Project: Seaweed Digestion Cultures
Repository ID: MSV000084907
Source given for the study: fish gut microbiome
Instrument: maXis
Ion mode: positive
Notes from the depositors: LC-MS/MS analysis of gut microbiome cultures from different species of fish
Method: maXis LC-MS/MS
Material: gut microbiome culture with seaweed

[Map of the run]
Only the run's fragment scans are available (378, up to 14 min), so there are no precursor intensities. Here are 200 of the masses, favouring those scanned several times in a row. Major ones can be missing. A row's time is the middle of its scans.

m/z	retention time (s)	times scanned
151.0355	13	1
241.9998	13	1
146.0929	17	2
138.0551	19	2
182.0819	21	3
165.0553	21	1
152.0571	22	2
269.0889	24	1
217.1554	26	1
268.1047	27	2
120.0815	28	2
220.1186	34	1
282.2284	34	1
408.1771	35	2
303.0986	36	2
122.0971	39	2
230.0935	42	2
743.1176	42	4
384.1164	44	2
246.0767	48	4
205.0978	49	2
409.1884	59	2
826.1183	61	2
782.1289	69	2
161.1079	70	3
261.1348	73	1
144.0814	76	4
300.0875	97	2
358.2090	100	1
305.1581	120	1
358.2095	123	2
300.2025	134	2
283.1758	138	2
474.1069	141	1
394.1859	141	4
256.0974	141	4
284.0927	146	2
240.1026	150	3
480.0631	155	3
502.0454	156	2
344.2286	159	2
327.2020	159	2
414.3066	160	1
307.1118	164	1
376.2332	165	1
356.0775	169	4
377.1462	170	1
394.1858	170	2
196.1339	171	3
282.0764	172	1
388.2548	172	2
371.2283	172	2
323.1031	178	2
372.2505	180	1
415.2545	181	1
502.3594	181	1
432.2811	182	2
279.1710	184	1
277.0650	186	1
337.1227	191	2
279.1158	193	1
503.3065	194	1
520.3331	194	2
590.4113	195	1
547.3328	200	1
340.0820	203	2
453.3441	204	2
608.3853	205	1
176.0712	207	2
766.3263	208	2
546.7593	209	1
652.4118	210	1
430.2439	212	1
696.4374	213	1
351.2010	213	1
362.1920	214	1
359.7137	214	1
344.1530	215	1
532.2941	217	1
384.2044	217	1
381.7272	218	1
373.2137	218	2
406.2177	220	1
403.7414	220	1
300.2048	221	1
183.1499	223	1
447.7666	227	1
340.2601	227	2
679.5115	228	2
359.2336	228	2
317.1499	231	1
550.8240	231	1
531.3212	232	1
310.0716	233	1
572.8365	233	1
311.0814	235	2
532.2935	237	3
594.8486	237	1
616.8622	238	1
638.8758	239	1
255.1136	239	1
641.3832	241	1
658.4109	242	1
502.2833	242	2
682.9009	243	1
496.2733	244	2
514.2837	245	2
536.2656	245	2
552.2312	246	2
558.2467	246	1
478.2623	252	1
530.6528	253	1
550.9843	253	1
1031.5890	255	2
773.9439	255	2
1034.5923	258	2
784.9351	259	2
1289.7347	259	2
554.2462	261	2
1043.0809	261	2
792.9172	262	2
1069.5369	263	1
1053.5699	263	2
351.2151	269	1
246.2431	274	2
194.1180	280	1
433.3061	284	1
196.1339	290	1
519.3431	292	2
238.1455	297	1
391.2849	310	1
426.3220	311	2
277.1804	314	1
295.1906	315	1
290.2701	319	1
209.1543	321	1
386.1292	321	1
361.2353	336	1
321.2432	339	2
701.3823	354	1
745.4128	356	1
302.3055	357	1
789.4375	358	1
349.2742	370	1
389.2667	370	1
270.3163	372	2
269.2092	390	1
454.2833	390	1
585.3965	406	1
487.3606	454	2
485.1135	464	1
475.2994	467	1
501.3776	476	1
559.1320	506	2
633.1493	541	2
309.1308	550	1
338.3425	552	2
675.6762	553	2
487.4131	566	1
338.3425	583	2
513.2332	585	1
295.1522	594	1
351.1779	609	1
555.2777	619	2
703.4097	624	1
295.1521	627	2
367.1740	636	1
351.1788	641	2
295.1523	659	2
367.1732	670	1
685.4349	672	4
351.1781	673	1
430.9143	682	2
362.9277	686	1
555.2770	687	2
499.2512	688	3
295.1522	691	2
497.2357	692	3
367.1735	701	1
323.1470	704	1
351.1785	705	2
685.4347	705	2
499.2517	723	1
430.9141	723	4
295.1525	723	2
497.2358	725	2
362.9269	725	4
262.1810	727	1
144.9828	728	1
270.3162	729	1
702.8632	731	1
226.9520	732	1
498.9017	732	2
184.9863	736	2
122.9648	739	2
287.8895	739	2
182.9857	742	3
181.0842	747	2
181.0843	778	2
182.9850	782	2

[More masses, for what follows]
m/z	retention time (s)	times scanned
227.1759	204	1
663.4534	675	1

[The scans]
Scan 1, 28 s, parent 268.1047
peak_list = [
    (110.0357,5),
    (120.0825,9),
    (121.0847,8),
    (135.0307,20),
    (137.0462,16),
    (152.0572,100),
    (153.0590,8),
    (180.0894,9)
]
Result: [M+H]+ of C10H13N5O4. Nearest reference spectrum 2'-Deoxyguanosine, Nc1nc(=O)c2ncn(C3CC(O)C(CO)O3)c2[nH]1; the fit is partial, so an isomer is as likely.
Fragment ions: m/z 110.0357 C4H4N3O+; m/z 135.0307 C5H3N4O+; m/z 152.0572 C5H6N5O+

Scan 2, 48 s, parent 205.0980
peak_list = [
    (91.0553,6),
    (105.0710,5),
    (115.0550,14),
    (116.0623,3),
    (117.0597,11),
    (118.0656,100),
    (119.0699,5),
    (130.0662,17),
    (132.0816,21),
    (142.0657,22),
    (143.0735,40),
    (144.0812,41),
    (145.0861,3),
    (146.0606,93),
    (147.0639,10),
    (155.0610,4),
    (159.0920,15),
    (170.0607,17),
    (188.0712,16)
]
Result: Putatively Tryptophan (C11H12N2O2, [M+H]+): NC(Cc1c[nH]c2ccccc12)C(=O)O Stereochemistry is not determined. Class: Organoheterocyclic compounds / Indoles and derivatives.
Fragment ions: m/z 91.0553 C7H7+; m/z 115.0550 C9H7+ loss of C2H6N2O2; m/z 118.0656 C8H8N+ (piece *c1c[nH]c2ccccc12); m/z 130.0662 C9H8N+ indolylmethyl (quinolinium); m/z 132.0816 C9H10N+ (piece *Cc1c[nH]c2ccccc12); m/z 142.0657 C10H8N+ loss of CH5NO2; m/z 143.0735 C10H9N+•; m/z 144.0812 C10H10N+ loss of CH3NO2; m/z 146.0606 C9H8NO+ loss of C2H5NO; m/z 159.0920 C10H11N2+ tryptophan immonium; m/z 170.0607 C11H8NO+ loss of H2O + NH3; m/z 188.0712 C11H10NO2+ loss of NH3

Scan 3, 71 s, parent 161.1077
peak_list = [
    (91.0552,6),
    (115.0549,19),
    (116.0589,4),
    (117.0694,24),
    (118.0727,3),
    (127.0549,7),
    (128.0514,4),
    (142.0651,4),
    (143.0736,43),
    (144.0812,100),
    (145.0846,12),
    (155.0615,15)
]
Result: [M+H]+ of C10H12N2, probably Tryptamine, NCCc1c[nH]c2ccccc12. Confidence 0.83. Class: Indoles and derivatives.
Ranked candidates for C10H12N2 [M+H]+: 83% Tryptamine, NCCc1c[nH]c2ccccc12; 17% other
Fragment ions: m/z 91.0552 C7H7+ loss of C3H6N2; m/z 115.0549 C9H7+ loss of CH6N2; m/z 143.0736 C10H9N+•; m/z 144.0812 C10H10N+ loss of NH3

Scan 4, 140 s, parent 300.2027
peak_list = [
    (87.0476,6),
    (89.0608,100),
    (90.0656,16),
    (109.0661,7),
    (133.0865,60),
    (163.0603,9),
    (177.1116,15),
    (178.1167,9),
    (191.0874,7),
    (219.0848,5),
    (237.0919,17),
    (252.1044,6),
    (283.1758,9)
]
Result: [M+NH4]+ of C12H26O7, probably Hexaethylene glycol, OCCOCCOCCOCCOCCOCCO. Confidence 0.88. Class: Organooxygen compounds.
Ranked candidates for C12H26O7 [M+NH4]+: 88% Hexaethylene glycol, OCCOCCOCCOCCOCCOCCO; 12% other
Fragment ions: m/z 89.0608 C4H9O2+ (piece *CCOCCO); m/z 109.0661 C7H9O+; m/z 133.0865 C6H13O3+ (piece *CCOCCOCCO); m/z 163.0603 C6H11O5+; m/z 283.1758 C12H27O7+ loss of NH3

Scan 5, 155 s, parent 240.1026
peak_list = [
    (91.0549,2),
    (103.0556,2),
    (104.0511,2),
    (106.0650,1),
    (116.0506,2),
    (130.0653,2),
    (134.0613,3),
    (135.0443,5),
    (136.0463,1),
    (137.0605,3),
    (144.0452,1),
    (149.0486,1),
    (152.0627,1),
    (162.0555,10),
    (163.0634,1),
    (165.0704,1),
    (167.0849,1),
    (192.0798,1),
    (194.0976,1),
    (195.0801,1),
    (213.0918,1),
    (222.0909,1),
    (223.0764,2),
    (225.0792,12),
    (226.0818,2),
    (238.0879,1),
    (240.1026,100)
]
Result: Tentatively 1-phenyl-3,4-dihydroisoquinoline-6,7-diol, Oc1cc2c(cc1O)C(c1ccccc1)=NCC2 (C15H13NO2, [M+H]+). Confidence 0.53.
Ranked candidates for C15H13NO2 [M+H]+: 53% 1-phenyl-3,4-dihydroisoquinoline-6,7-diol, Oc1cc2c(cc1O)C(c1ccccc1)=NCC2; 3% 2-methyl-2-phenyl-1,4-benzoxazin-8-ol, CC1(c2ccccc2)C=Nc2cccc(O)c2O1; 44% other
Fragment ions: m/z 91.0549 C7H7+; m/z 103.0556 C8H7+; m/z 106.0650 C7H8N+; m/z 116.0506 C8H6N+; m/z 130.0653 C9H8N+; m/z 134.0613 C8H8NO+; m/z 135.0443 C8H7O2+; m/z 137.0605 C8H9O2+; m/z 144.0452 C9H6NO+ loss of C6H8O; m/z 162.0555 C9H8NO2+ loss of C6H6; m/z 165.0704 C13H9+ loss of C2H5NO2; m/z 194.0976 C14H12N+ loss of CH2O2; m/z 195.0801 C14H11O+ loss of CH3NO; m/z 213.0918 C14H13O2+ loss of HCN; m/z 222.0909 C15H12NO+ loss of H2O; m/z 223.0764 C15H11O2+ loss of NH3; m/z 225.0792 C14H11NO2+•; m/z 240.1026 precursor

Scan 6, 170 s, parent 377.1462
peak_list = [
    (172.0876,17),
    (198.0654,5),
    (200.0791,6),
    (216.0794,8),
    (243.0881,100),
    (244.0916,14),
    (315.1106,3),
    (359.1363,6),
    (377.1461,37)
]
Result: C17H20N4O6, seen as [M+H]+. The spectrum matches Riboflavin, Cc1cc2nc3c(=O)[nH]c(=O)nc-3n(CC(O)C(O)C(O)CO)c2cc1C (MSI level 2). Class: Pteridines and derivatives.
Fragment ions: m/z 172.0876 C10H10N3+; m/z 359.1363 C17H19N4O5+ loss of H2O; m/z 377.1461 precursor

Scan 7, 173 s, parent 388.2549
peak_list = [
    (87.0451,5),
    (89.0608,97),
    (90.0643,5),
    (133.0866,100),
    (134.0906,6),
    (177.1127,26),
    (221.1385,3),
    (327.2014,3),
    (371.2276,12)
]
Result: [M+NH4]+ of C16H34O9, probably Octaethylene glycol, OCCOCCOCCOCCOCCOCCOCCOCCO. Confidence 0.89.
Ranked candidates for C16H34O9 [M+NH4]+: 89% Octaethylene glycol, OCCOCCOCCOCCOCCOCCOCCOCCO; 11% other
Fragment ions: m/z 87.0451 C4H7O2+; m/z 89.0608 C4H9O2+ (piece *CCOCCO); m/z 133.0866 C6H13O3+ (piece *CCOCCOCCO); m/z 177.1127 C8H17O4+ (piece *CCOCCOCCOCCO); m/z 371.2276 C16H35O9+ loss of NH3

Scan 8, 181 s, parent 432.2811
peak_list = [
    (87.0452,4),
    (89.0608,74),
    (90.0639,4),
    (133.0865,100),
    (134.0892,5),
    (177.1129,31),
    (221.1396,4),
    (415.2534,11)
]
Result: [M+NH4]+ of C18H38O10, probably Nonaethylene glycol, OCCOCCOCCOCCOCCOCCOCCOCCOCCO. Confidence 0.88. Class: Organooxygen compounds.
Ranked candidates for C18H38O10 [M+NH4]+: 88% Nonaethylene glycol, OCCOCCOCCOCCOCCOCCOCCOCCOCCO; 12% other
Fragment ions: m/z 89.0608 C4H9O2+ (piece *CCOCCO); m/z 133.0865 C6H13O3+ (piece *CCOCCOCCO); m/z 177.1129 C8H17O4+ (piece *CCOCCOCCOCCO); m/z 221.1396 C10H21O5+ (piece *CCOCCOCCOCCOCCO); m/z 415.2534 C18H39O10+ loss of NH3

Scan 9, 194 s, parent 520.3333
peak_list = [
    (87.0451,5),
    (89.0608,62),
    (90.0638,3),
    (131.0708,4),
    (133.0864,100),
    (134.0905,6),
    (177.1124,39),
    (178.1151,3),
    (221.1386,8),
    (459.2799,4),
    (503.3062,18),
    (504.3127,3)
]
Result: [M+NH4]+, C22H46O12, OCCOCCOCCOCCOCCOCCOCCOCCOCCOCCOCCO, undecaethylene glycol [level 2]. Belongs to Organooxygen compounds.
Fragment ions: m/z 87.0451 C4H7O2+; m/z 89.0608 C4H9O2+ (piece *CCOCCO); m/z 131.0708 C6H11O3+; m/z 133.0864 C6H13O3+ (piece *CCOCCOCCO); m/z 177.1124 C8H17O4+ (piece *CCOCCOCCOCCO); m/z 221.1386 C10H21O5+ (piece *CCOCCOCCOCCOCCO); m/z 503.3062 C22H47O12+ loss of NH3

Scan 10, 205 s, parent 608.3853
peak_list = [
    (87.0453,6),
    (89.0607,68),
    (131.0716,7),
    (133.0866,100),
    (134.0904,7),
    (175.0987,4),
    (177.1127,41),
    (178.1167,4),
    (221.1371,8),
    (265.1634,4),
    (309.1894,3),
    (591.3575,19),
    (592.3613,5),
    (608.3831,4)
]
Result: [M+NH4]+ of HO-PEG13-OH (C26H54O14); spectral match. OCCOCCOCCOCCOCCOCCOCCOCCOCCOCCOCCOCCOCCO.
Fragment ions: m/z 87.0453 C4H7O2+; m/z 89.0607 C4H9O2+ (piece *CCOCCO); m/z 133.0866 C6H13O3+ (piece *CCOCCOCCO); m/z 177.1127 C8H17O4+ (piece *CCOCCOCCOCCO); m/z 608.3831 precursor

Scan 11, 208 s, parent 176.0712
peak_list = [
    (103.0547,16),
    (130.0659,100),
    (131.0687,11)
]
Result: [M+H]+ of C10H9NO2, probably Indole-3-acetic acid, O=C(O)Cc1c[nH]c2ccccc12. Confidence 0.71. Class: Indoles and derivatives.
Ranked candidates for C10H9NO2 [M+H]+: 71% Indole-3-acetic acid, O=C(O)Cc1c[nH]c2ccccc12; 29% other
Fragment ions: m/z 103.0547 C8H7+ loss of C2H3NO2; m/z 130.0659 C9H8N+ indolylmethyl (quinolinium)

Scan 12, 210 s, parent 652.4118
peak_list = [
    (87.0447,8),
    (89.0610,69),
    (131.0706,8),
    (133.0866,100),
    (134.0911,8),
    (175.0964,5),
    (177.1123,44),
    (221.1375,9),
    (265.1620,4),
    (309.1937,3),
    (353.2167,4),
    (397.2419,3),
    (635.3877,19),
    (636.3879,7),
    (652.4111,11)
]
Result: Tentative: HO-PEG14-OH (C28H58O15, [M+NH4]+), OCCOCCOCCOCCOCCOCCOCCOCCOCCOCCOCCOCCOCCOCCO, or a close isomer.
Fragment ions: m/z 87.0447 C4H7O2+; m/z 89.0610 C4H9O2+; m/z 131.0706 C6H11O3+; m/z 133.0866 C6H13O3+; m/z 175.0964 C8H15O4+; m/z 177.1123 C8H17O4+; m/z 309.1937 C14H29O7+; m/z 353.2167 C16H33O8+; m/z 635.3877 C28H59O15+ loss of NH3; m/z 652.4111 precursor

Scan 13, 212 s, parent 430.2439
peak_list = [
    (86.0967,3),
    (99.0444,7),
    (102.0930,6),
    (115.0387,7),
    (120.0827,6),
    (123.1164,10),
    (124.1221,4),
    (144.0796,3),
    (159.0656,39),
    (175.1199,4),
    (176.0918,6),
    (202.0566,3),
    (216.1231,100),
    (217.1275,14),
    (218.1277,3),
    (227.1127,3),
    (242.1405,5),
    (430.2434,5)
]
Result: [M+H]+ of C21H35NO8, probably COC(=O)CCC(=O)OCCN1C(C)(C)CC(OC(=O)CCC(=O)OC)CC1(C)C. Confidence 0.77.
Ranked candidates for C21H35NO8 [M+H]+: 77% COC(=O)CCC(=O)OCCN1C(C)(C)CC(OC(=O)CCC(=O)OC)CC1(C)C; 23% other
Fragment ions: m/z 99.0444 C5H7O2+; m/z 115.0387 C5H7O3+ (piece *C(=O)CCC(=O)OC); m/z 123.1164 C9H15+; m/z 159.0656 C7H11O4+ (piece *CCOC(=O)CCC(=O)OC); m/z 176.0918 C7H14NO4+; m/z 216.1231 C10H18NO4+; m/z 242.1405 C12H20NO4+; m/z 430.2434 precursor

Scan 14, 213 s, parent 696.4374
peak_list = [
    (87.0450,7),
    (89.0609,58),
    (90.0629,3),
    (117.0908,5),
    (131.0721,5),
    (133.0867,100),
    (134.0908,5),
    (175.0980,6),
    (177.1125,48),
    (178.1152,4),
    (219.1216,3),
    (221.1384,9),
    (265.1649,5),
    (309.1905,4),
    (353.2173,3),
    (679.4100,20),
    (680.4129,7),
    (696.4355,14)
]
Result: [M+NH4]+ of C30H62O16, probably HO-PEG15-OH, OCCOCCOCCOCCOCCOCCOCCOCCOCCOCCOCCOCCOCCOCCOCCO. Confidence 0.76.
Ranked candidates for C30H62O16 [M+NH4]+: 76% HO-PEG15-OH, OCCOCCOCCOCCOCCOCCOCCOCCOCCOCCOCCOCCOCCOCCOCCO; 24% other
Fragment ions: m/z 87.0450 C4H7O2+; m/z 89.0609 C4H9O2+ (piece *CCOCCO); m/z 117.0908 C6H13O2+; m/z 133.0867 C6H13O3+ (piece *CCOCCOCCO); m/z 175.0980 C8H15O4+; m/z 177.1125 C8H17O4+ (piece *CCOCCOCCOCCO); m/z 221.1384 C10H21O5+ (piece *CCOCCOCCOCCOCCO); m/z 265.1649 C12H25O6+ (piece *CCOCCOCCOCCOCCOCCO); m/z 679.4100 C30H63O16+ loss of NH3; m/z 696.4355 precursor

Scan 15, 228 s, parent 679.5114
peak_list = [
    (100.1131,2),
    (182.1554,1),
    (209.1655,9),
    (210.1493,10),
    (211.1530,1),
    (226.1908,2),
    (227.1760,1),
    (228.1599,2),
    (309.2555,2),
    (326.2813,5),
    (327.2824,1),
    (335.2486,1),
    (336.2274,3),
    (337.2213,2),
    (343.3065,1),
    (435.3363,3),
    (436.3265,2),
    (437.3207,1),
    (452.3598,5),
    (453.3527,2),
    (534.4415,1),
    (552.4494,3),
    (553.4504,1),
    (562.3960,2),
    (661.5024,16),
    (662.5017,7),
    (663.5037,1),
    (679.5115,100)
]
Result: Tentatively O=C1CCCCC(=O)NCCCCCCNC(=O)CCCCC(=O)NCCCCCCNC(=O)CCCCC(=O)NCCCCCCN1 (C36H66N6O6, [M+H]+). Confidence 0.60.
Ranked candidates for C36H66N6O6 [M+H]+: 60% O=C1CCCCC(=O)NCCCCCCNC(=O)CCCCC(=O)NCCCCCCNC(=O)CCCCC(=O)NCCCCCCN1; 40% other
Fragment ions: m/z 100.1131 C6H14N+; m/z 182.1554 C11H20NO+; m/z 209.1655 C12H21N2O+; m/z 210.1493 C12H20NO2+; m/z 227.1760 C12H23N2O2+; m/z 228.1599 C12H22NO3+; m/z 309.2555 C18H33N2O2+; m/z 326.2813 C18H36N3O2+; m/z 335.2486 C23H31N2+; m/z 337.2213 C12H29N6O5+; m/z 343.3065 C18H39N4O2+; m/z 435.3363 C24H43N4O3+; m/z 452.3598 C24H46N5O3+; m/z 552.4494 C30H58N5O4+; m/z 562.3960 C30H52N5O5+; m/z 661.5024 C36H65N6O5+ loss of H2O; m/z 679.5115 precursor

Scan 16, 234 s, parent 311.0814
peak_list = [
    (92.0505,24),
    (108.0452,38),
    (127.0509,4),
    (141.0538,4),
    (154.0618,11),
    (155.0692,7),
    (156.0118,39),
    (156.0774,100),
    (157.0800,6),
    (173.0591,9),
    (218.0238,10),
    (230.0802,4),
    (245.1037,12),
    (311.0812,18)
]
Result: [M+H]+ of C12H14N4O4S, probably Sulfadimethoxine, COc1cc(NS(=O)(=O)c2ccc(N)cc2)nc(OC)n1. Confidence 0.79. Class: Benzene and substituted derivatives.
Ranked candidates for C12H14N4O4S [M+H]+: 79% Sulfadimethoxine, COc1cc(NS(=O)(=O)c2ccc(N)cc2)nc(OC)n1; 9% sulphamoprine, COc1cc(OC)nc(NS(=O)(=O)c2ccc(N)cc2)n1; 5% Sulfadoxine, COc1ncnc(NS(=O)(=O)c2ccc(N)cc2)c1OC; 7% other
Fragment ions: m/z 92.0505 C6H6N+ (piece *c1ccc(N)cc1); m/z 108.0452 C6H6NO+; m/z 127.0509 C5H7N2O2+; m/z 154.0618 C6H8N3O2+ (piece *Nc1cc(OC)nc(OC)n1); m/z 156.0118 C6H6NO2S+ (piece *S(=O)(=O)c1ccc(N)cc1); m/z 156.0774 C6H10N3O2+ (piece *Nc1cc(OC)nc(OC)n1); m/z 218.0238 C6H8N3O4S+ (piece *S(=O)(=O)Nc1cc(OC)nc(OC)n1); m/z 245.1037 C12H13N4O2+ loss of H2O2S; m/z 311.0812 precursor

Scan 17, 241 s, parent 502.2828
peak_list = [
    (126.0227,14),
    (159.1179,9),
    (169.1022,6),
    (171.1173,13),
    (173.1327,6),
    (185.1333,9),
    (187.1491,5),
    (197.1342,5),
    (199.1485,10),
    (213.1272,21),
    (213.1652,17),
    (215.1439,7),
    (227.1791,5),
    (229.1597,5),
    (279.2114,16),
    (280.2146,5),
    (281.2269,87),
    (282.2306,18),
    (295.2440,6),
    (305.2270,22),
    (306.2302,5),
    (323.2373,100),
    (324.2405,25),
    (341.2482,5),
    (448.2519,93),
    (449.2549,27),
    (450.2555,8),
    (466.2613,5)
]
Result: Level 2: C25H43NO7S | [M+H]+ | CC(CC(=O)NCCS(=O)(=O)O)C1CCC2C3C(O)CC4CC(O)CCC4(C)C3CC(O)C12C.
Fragment ions: m/z 126.0227 C2H8NO3S+; m/z 159.1179 C12H15+; m/z 169.1022 C13H13+; m/z 171.1173 C13H15+; m/z 173.1327 C13H17+; m/z 185.1333 C14H17+; m/z 187.1491 C14H19+; m/z 197.1342 C15H17+; m/z 199.1485 C15H19+; m/z 213.1272 C15H17O+; m/z 213.1652 C16H21+; m/z 215.1439 C15H19O+; m/z 227.1791 C17H23+; m/z 229.1597 C16H21O+; m/z 295.2440 C22H31+; m/z 305.2270 C23H29+; m/z 323.2373 C23H31O+; m/z 341.2482 C23H33O2+; m/z 448.2519 C25H38NO4S+ loss of 3 H2O; m/z 466.2613 C25H40NO5S+ loss of 2 H2O

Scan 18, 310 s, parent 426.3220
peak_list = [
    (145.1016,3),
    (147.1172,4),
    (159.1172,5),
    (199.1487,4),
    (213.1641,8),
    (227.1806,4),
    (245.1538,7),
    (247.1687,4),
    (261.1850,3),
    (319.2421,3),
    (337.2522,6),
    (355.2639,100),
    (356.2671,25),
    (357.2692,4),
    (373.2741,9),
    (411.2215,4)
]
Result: [M+NH4]+ of C24H40O5. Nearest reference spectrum cholic acid, CC(CCC(=O)O)C1CCC2C3C(O)CC4CC(O)CCC4(C)C3CC(O)C12C; the fit is partial, so an isomer is as likely.
Fragment ions: m/z 145.1016 C11H13+; m/z 147.1172 C11H15+; m/z 159.1172 C12H15+; m/z 199.1487 C15H19+; m/z 213.1641 C16H21+; m/z 227.1806 C17H23+; m/z 337.2522 C24H33O+; m/z 355.2639 C24H35O2+; m/z 373.2741 C24H37O3+ loss of 2 H2O + NH3

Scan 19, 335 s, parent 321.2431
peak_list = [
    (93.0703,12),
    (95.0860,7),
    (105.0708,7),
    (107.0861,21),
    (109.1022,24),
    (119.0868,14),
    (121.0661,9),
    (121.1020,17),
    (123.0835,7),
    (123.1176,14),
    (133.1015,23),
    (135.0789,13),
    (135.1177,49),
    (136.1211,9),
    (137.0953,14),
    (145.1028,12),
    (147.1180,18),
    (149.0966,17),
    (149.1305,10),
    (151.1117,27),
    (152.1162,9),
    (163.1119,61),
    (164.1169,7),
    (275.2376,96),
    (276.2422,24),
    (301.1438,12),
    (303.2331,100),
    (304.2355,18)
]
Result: [M+H]+ of C20H32O3; a weak lead is 12,15-Epoxy-13,14-dimethyloctadeca-12,14,16-trienoic acid, CC=Cc1oc(CCCCCCCCCCC(=O)O)c(C)c1C or something close to it. Confidence 0.55.
Fragment ions: m/z 93.0703 C7H9+; m/z 95.0860 C7H11+; m/z 105.0708 C8H9+; m/z 107.0861 C8H11+; m/z 109.1022 C8H13+; m/z 119.0868 C9H11+; m/z 121.0661 C8H9O+; m/z 121.1020 C9H13+; m/z 123.1176 C9H15+; m/z 133.1015 C10H13+; m/z 135.1177 C10H15+; m/z 145.1028 C11H13+; m/z 147.1180 C11H15+; m/z 149.0966 C10H13O+; m/z 151.1117 C10H15O+; m/z 163.1119 C11H15O+; m/z 275.2376 C19H31O+ loss of CH2O2; m/z 303.2331 C20H31O2+ loss of H2O

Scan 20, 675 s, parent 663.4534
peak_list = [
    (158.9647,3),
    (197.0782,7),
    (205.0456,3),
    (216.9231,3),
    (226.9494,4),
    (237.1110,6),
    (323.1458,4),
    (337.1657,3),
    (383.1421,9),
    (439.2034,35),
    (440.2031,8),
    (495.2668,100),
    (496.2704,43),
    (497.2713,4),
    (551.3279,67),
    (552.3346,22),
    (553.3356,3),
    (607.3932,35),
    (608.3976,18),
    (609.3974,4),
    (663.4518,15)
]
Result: Neutral formula C42H63O4P ([M+H]+); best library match Tris(2,4-di-tert-butylphenyl)phosphate, SMILES CC(C)(C)c1ccc(OP(=O)(Oc2ccc(C(C)(C)C)cc2C(C)(C)C)Oc2ccc(C(C)(C)C)cc2C(C)(C)C)c(C(C)(C)C)c1. Belongs to Organic phosphoric acids and derivatives.
Fragment ions: m/z 383.1421 C22H24O4P+; m/z 439.2034 C26H32O4P+; m/z 495.2668 C30H40O4P+; m/z 551.3279 C34H48O4P+; m/z 607.3932 C38H56O4P+ loss of C4H8; m/z 663.4518 precursor

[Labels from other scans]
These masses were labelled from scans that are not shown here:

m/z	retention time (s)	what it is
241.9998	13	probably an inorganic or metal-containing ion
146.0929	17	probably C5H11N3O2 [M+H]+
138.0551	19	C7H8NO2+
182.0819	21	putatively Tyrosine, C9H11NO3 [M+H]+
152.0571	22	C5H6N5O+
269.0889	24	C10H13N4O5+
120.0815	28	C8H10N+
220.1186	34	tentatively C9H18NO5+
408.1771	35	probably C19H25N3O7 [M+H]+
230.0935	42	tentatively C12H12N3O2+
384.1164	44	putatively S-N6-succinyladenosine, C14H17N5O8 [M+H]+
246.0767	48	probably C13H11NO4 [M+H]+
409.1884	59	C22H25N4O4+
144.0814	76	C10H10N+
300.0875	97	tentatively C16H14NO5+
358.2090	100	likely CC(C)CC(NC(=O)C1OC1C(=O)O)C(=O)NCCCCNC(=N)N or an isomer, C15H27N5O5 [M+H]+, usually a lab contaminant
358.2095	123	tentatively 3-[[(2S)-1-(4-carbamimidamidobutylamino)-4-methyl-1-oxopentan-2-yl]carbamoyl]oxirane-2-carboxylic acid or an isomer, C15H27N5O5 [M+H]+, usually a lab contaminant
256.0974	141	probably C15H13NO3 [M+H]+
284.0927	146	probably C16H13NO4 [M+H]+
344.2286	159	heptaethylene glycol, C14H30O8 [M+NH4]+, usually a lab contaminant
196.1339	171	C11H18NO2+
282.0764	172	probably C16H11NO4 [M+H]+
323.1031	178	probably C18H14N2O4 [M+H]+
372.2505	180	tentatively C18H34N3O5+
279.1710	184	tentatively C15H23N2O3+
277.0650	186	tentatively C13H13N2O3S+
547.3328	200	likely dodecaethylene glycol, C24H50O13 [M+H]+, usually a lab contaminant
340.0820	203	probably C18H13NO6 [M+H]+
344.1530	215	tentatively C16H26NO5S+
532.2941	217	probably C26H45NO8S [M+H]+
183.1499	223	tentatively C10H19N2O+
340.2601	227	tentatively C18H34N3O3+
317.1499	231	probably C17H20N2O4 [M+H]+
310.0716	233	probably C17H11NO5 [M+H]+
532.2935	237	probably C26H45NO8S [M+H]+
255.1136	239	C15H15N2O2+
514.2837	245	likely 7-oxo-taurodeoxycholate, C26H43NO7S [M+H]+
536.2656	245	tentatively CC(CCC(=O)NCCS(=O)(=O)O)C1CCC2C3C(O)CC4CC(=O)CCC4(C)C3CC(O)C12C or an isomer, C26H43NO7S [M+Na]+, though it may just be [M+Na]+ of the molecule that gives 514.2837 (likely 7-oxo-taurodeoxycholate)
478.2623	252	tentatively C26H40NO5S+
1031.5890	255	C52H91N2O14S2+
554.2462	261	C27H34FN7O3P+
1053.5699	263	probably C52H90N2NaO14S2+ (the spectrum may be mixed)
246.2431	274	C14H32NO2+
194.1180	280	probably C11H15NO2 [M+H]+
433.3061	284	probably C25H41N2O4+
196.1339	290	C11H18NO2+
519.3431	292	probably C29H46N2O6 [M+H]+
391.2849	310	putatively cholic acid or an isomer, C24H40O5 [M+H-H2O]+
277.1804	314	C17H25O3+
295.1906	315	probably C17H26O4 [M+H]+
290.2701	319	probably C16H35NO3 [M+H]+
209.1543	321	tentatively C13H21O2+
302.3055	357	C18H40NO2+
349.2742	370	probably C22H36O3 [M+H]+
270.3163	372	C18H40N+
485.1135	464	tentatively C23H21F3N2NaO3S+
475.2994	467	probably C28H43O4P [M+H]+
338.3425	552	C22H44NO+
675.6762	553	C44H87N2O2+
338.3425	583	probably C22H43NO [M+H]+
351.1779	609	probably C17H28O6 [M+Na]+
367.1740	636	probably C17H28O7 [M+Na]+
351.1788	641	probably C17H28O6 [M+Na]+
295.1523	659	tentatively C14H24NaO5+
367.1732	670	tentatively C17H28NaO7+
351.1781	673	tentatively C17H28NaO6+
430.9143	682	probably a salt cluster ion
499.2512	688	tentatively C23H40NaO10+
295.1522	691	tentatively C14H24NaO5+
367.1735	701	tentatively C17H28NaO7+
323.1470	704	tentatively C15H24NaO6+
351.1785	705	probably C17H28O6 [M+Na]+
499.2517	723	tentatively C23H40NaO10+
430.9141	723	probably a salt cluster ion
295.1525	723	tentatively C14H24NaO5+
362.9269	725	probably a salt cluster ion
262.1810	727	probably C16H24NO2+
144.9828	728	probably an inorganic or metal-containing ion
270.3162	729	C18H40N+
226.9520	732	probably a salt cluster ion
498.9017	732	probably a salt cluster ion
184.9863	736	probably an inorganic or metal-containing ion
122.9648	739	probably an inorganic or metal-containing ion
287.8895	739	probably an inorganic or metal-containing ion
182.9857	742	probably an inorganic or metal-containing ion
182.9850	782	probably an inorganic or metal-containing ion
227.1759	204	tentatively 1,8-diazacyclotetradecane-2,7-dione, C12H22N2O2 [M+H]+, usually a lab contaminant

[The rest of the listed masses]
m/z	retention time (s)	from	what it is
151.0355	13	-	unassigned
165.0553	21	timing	probably [M+H-NH3]+ of the molecule that gives 182.0819 (putatively Tyrosine)
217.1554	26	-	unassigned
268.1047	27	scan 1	tentatively 2'-Deoxyguanosine or an isomer, C10H13N5O4 [M+H]+
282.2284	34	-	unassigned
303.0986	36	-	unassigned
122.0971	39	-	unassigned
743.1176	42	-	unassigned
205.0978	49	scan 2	putatively Tryptophan, C11H12N2O2 [M+H]+
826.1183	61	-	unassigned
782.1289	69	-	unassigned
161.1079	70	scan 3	likely Tryptamine, C10H12N2 [M+H]+
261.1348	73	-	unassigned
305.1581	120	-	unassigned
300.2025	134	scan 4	likely Hexaethylene glycol, C12H26O7 [M+NH4]+, usually a lab contaminant
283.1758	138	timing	probably [M+H]+ of the molecule that gives 300.2025 (likely Hexaethylene glycol), usually a lab contaminant
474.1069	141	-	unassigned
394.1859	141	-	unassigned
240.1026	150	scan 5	tentatively 1-phenyl-3,4-dihydroisoquinoline-6,7-diol, C15H13NO2 [M+H]+
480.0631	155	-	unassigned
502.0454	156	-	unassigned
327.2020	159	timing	probably [M+H]+ of the molecule that gives 344.2286 (heptaethylene glycol), usually a lab contaminant
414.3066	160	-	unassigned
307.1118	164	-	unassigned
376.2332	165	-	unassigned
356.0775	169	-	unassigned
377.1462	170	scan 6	putatively Riboflavin, C17H20N4O6 [M+H]+
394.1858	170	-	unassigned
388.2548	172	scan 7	likely Octaethylene glycol, C16H34O9 [M+NH4]+, usually a lab contaminant
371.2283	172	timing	probably [M+H]+ of the molecule that gives 388.2548 (likely Octaethylene glycol), usually a lab contaminant
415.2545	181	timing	probably [M+H]+ of the molecule that gives 432.2811 (likely Nonaethylene glycol), usually a lab contaminant
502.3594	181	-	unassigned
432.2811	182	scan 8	likely Nonaethylene glycol, C18H38O10 [M+NH4]+, usually a lab contaminant
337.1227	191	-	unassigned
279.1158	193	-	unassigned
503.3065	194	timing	probably [M+H]+ of the molecule that gives 520.3331 (putatively undecaethylene glycol), usually a lab contaminant
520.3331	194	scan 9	putatively undecaethylene glycol, C22H46O12 [M+NH4]+, usually a lab contaminant
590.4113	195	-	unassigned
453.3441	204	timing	probably [2M+H]+ of the molecule that gives 227.1759 (tentatively 1,8-diazacyclotetradecane-2,7-dione), usually a lab contaminant
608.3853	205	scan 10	putatively HO-PEG13-OH, C26H54O14 [M+NH4]+, usually a lab contaminant
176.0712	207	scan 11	likely Indole-3-acetic acid, C10H9NO2 [M+H]+
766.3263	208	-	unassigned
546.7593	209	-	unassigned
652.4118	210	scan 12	tentatively HO-PEG14-OH or an isomer, C28H58O15 [M+NH4]+, usually a lab contaminant
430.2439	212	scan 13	likely COC(=O)CCC(=O)OCCN1C(C)(C)CC(OC(=O)CCC(=O)OC)CC1(C)C, C21H35NO8 [M+H]+, usually a lab contaminant
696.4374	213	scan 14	likely HO-PEG15-OH, C30H62O16 [M+NH4]+, usually a lab contaminant
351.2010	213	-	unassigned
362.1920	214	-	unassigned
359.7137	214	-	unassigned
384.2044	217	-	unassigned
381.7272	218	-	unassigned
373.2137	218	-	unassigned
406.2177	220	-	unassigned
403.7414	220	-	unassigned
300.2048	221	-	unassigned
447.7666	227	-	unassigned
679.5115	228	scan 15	tentatively O=C1CCCCC(=O)NCCCCCCNC(=O)CCCCC(=O)NCCCCCCNC(=O)CCCCC(=O)NCCCCCCN1, C36H66N6O6 [M+H]+, usually a lab contaminant
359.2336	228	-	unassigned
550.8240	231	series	probably an ethoxylated polymer, one of a series 44.026 Da apart in neutral mass
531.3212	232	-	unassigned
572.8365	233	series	probably an ethoxylated polymer, one of a series 44.026 Da apart in neutral mass
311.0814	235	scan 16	likely Sulfadimethoxine, C12H14N4O4S [M+H]+, often an added standard
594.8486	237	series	probably an ethoxylated polymer, one of a series 44.026 Da apart in neutral mass
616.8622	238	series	probably an ethoxylated polymer, one of a series 44.026 Da apart in neutral mass
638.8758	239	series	probably an ethoxylated polymer, one of a series 44.026 Da apart in neutral mass
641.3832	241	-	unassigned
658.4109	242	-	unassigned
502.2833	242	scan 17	putatively CC(CC(=O)NCCS(=O)(=O)O)C1CCC2C3C(O)CC4CC(O)CCC4(C)C3CC(O)C12C, C25H43NO7S [M+H]+
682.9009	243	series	probably an ethoxylated polymer, one of a series 44.026 Da apart in neutral mass
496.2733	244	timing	probably [M+H-H2O]+ of the molecule that gives 514.2837 (likely 7-oxo-taurodeoxycholate)
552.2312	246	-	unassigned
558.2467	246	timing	probably [M+2Na-H]+ of the molecule that gives 514.2837 (likely 7-oxo-taurodeoxycholate)
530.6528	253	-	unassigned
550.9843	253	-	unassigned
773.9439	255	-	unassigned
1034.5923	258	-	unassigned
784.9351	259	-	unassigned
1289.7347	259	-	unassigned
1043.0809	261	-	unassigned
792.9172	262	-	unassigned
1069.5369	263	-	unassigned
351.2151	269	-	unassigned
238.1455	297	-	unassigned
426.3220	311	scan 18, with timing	probably [M+NH4]+ of the molecule that gives 391.2849 (putatively cholic acid or an isomer)
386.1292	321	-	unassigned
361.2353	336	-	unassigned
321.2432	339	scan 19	tentatively 12,15-Epoxy-13,14-dimethyloctadeca-12,14,16-trienoic acid or an isomer, C20H32O3 [M+H]+
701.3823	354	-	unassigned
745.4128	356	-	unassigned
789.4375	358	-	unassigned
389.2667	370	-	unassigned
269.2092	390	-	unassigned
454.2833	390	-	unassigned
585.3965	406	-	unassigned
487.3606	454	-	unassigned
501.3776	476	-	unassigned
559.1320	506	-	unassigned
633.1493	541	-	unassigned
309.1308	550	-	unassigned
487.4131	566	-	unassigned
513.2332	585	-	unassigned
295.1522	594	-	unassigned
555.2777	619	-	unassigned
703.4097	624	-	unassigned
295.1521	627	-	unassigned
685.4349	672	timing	probably [M+Na]+ of the molecule that gives 663.4534 (putatively Tris(2,4-di-tert-butylphenyl)phosphate), usually a lab contaminant
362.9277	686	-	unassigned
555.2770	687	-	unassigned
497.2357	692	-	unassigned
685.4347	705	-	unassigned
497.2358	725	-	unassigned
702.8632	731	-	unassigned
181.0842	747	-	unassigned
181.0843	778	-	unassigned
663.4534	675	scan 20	putatively Tris(2,4-di-tert-butylphenyl)phosphate, C42H63O4P [M+H]+, usually a lab contaminant

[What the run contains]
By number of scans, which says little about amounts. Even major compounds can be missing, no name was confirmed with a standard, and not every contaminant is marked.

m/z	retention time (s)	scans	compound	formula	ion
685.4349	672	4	putatively Tris(2,4-di-tert-butylphenyl)phosphate, usually a lab contaminant	C42H63O4P	probably [M+Na]+
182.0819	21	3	putatively Tyrosine	C9H11NO3	[M+H]+
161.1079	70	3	likely Tryptamine	C10H12N2	[M+H]+
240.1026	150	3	tentatively 1-phenyl-3,4-dihydroisoquinoline-6,7-diol	C15H13NO2	[M+H]+
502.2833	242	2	putatively CC(CC(=O)NCCS(=O)(=O)O)C1CCC2C3C(O)CC4CC(O)CCC4(C)C3CC(O)C12C	C25H43NO7S	[M+H]+
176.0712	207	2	likely Indole-3-acetic acid	C10H9NO2	[M+H]+
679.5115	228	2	tentatively O=C1CCCCC(=O)NCCCCCCNC(=O)CCCCC(=O)NCCCCCCNC(=O)CCCCC(=O)NCCCCCCN1, usually a lab contaminant	C36H66N6O6	[M+H]+
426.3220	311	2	putatively cholic acid or an isomer	C24H40O5	probably [M+NH4]+
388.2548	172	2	likely Octaethylene glycol, usually a lab contaminant	C16H34O9	[M+NH4]+
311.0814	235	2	likely Sulfadimethoxine, often an added standard	C12H14N4O4S	[M+H]+
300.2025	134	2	likely Hexaethylene glycol, usually a lab contaminant	C12H26O7	[M+NH4]+
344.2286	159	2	heptaethylene glycol, usually a lab contaminant	C14H30O8	[M+NH4]+
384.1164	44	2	putatively S-N6-succinyladenosine	C14H17N5O8	[M+H]+
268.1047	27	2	tentatively 2'-Deoxyguanosine or an isomer	C10H13N5O4	[M+H]+
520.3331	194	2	putatively undecaethylene glycol, usually a lab contaminant	C22H46O12	[M+NH4]+
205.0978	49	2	putatively Tryptophan	C11H12N2O2	[M+H]+
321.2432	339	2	tentatively 12,15-Epoxy-13,14-dimethyloctadeca-12,14,16-trienoic acid or an isomer	C20H32O3	[M+H]+
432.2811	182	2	likely Nonaethylene glycol, usually a lab contaminant	C18H38O10	[M+NH4]+
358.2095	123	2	tentatively 3-[[(2S)-1-(4-carbamimidamidobutylamino)-4-methyl-1-oxopentan-2-yl]carbamoyl]oxirane-2-carboxylic acid or an isomer, usually a lab contaminant	C15H27N5O5	[M+H]+
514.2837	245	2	likely 7-oxo-taurodeoxycholate	C26H43NO7S	[M+H]+
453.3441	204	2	tentatively 1,8-diazacyclotetradecane-2,7-dione, usually a lab contaminant	C12H22N2O2	probably [2M+H]+
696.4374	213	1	likely HO-PEG15-OH, usually a lab contaminant	C30H62O16	[M+NH4]+
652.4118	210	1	tentatively HO-PEG14-OH or an isomer, usually a lab contaminant	C28H58O15	[M+NH4]+
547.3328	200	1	likely dodecaethylene glycol, usually a lab contaminant	C24H50O13	[M+H]+
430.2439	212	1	likely COC(=O)CCC(=O)OCCN1C(C)(C)CC(OC(=O)CCC(=O)OC)CC1(C)C, usually a lab contaminant	C21H35NO8	[M+H]+
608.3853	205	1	putatively HO-PEG13-OH, usually a lab contaminant	C26H54O14	[M+NH4]+
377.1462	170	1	putatively Riboflavin	C17H20N4O6	[M+H]+
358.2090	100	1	likely CC(C)CC(NC(=O)C1OC1C(=O)O)C(=O)NCCCCNC(=N)N or an isomer, usually a lab contaminant	C15H27N5O5	[M+H]+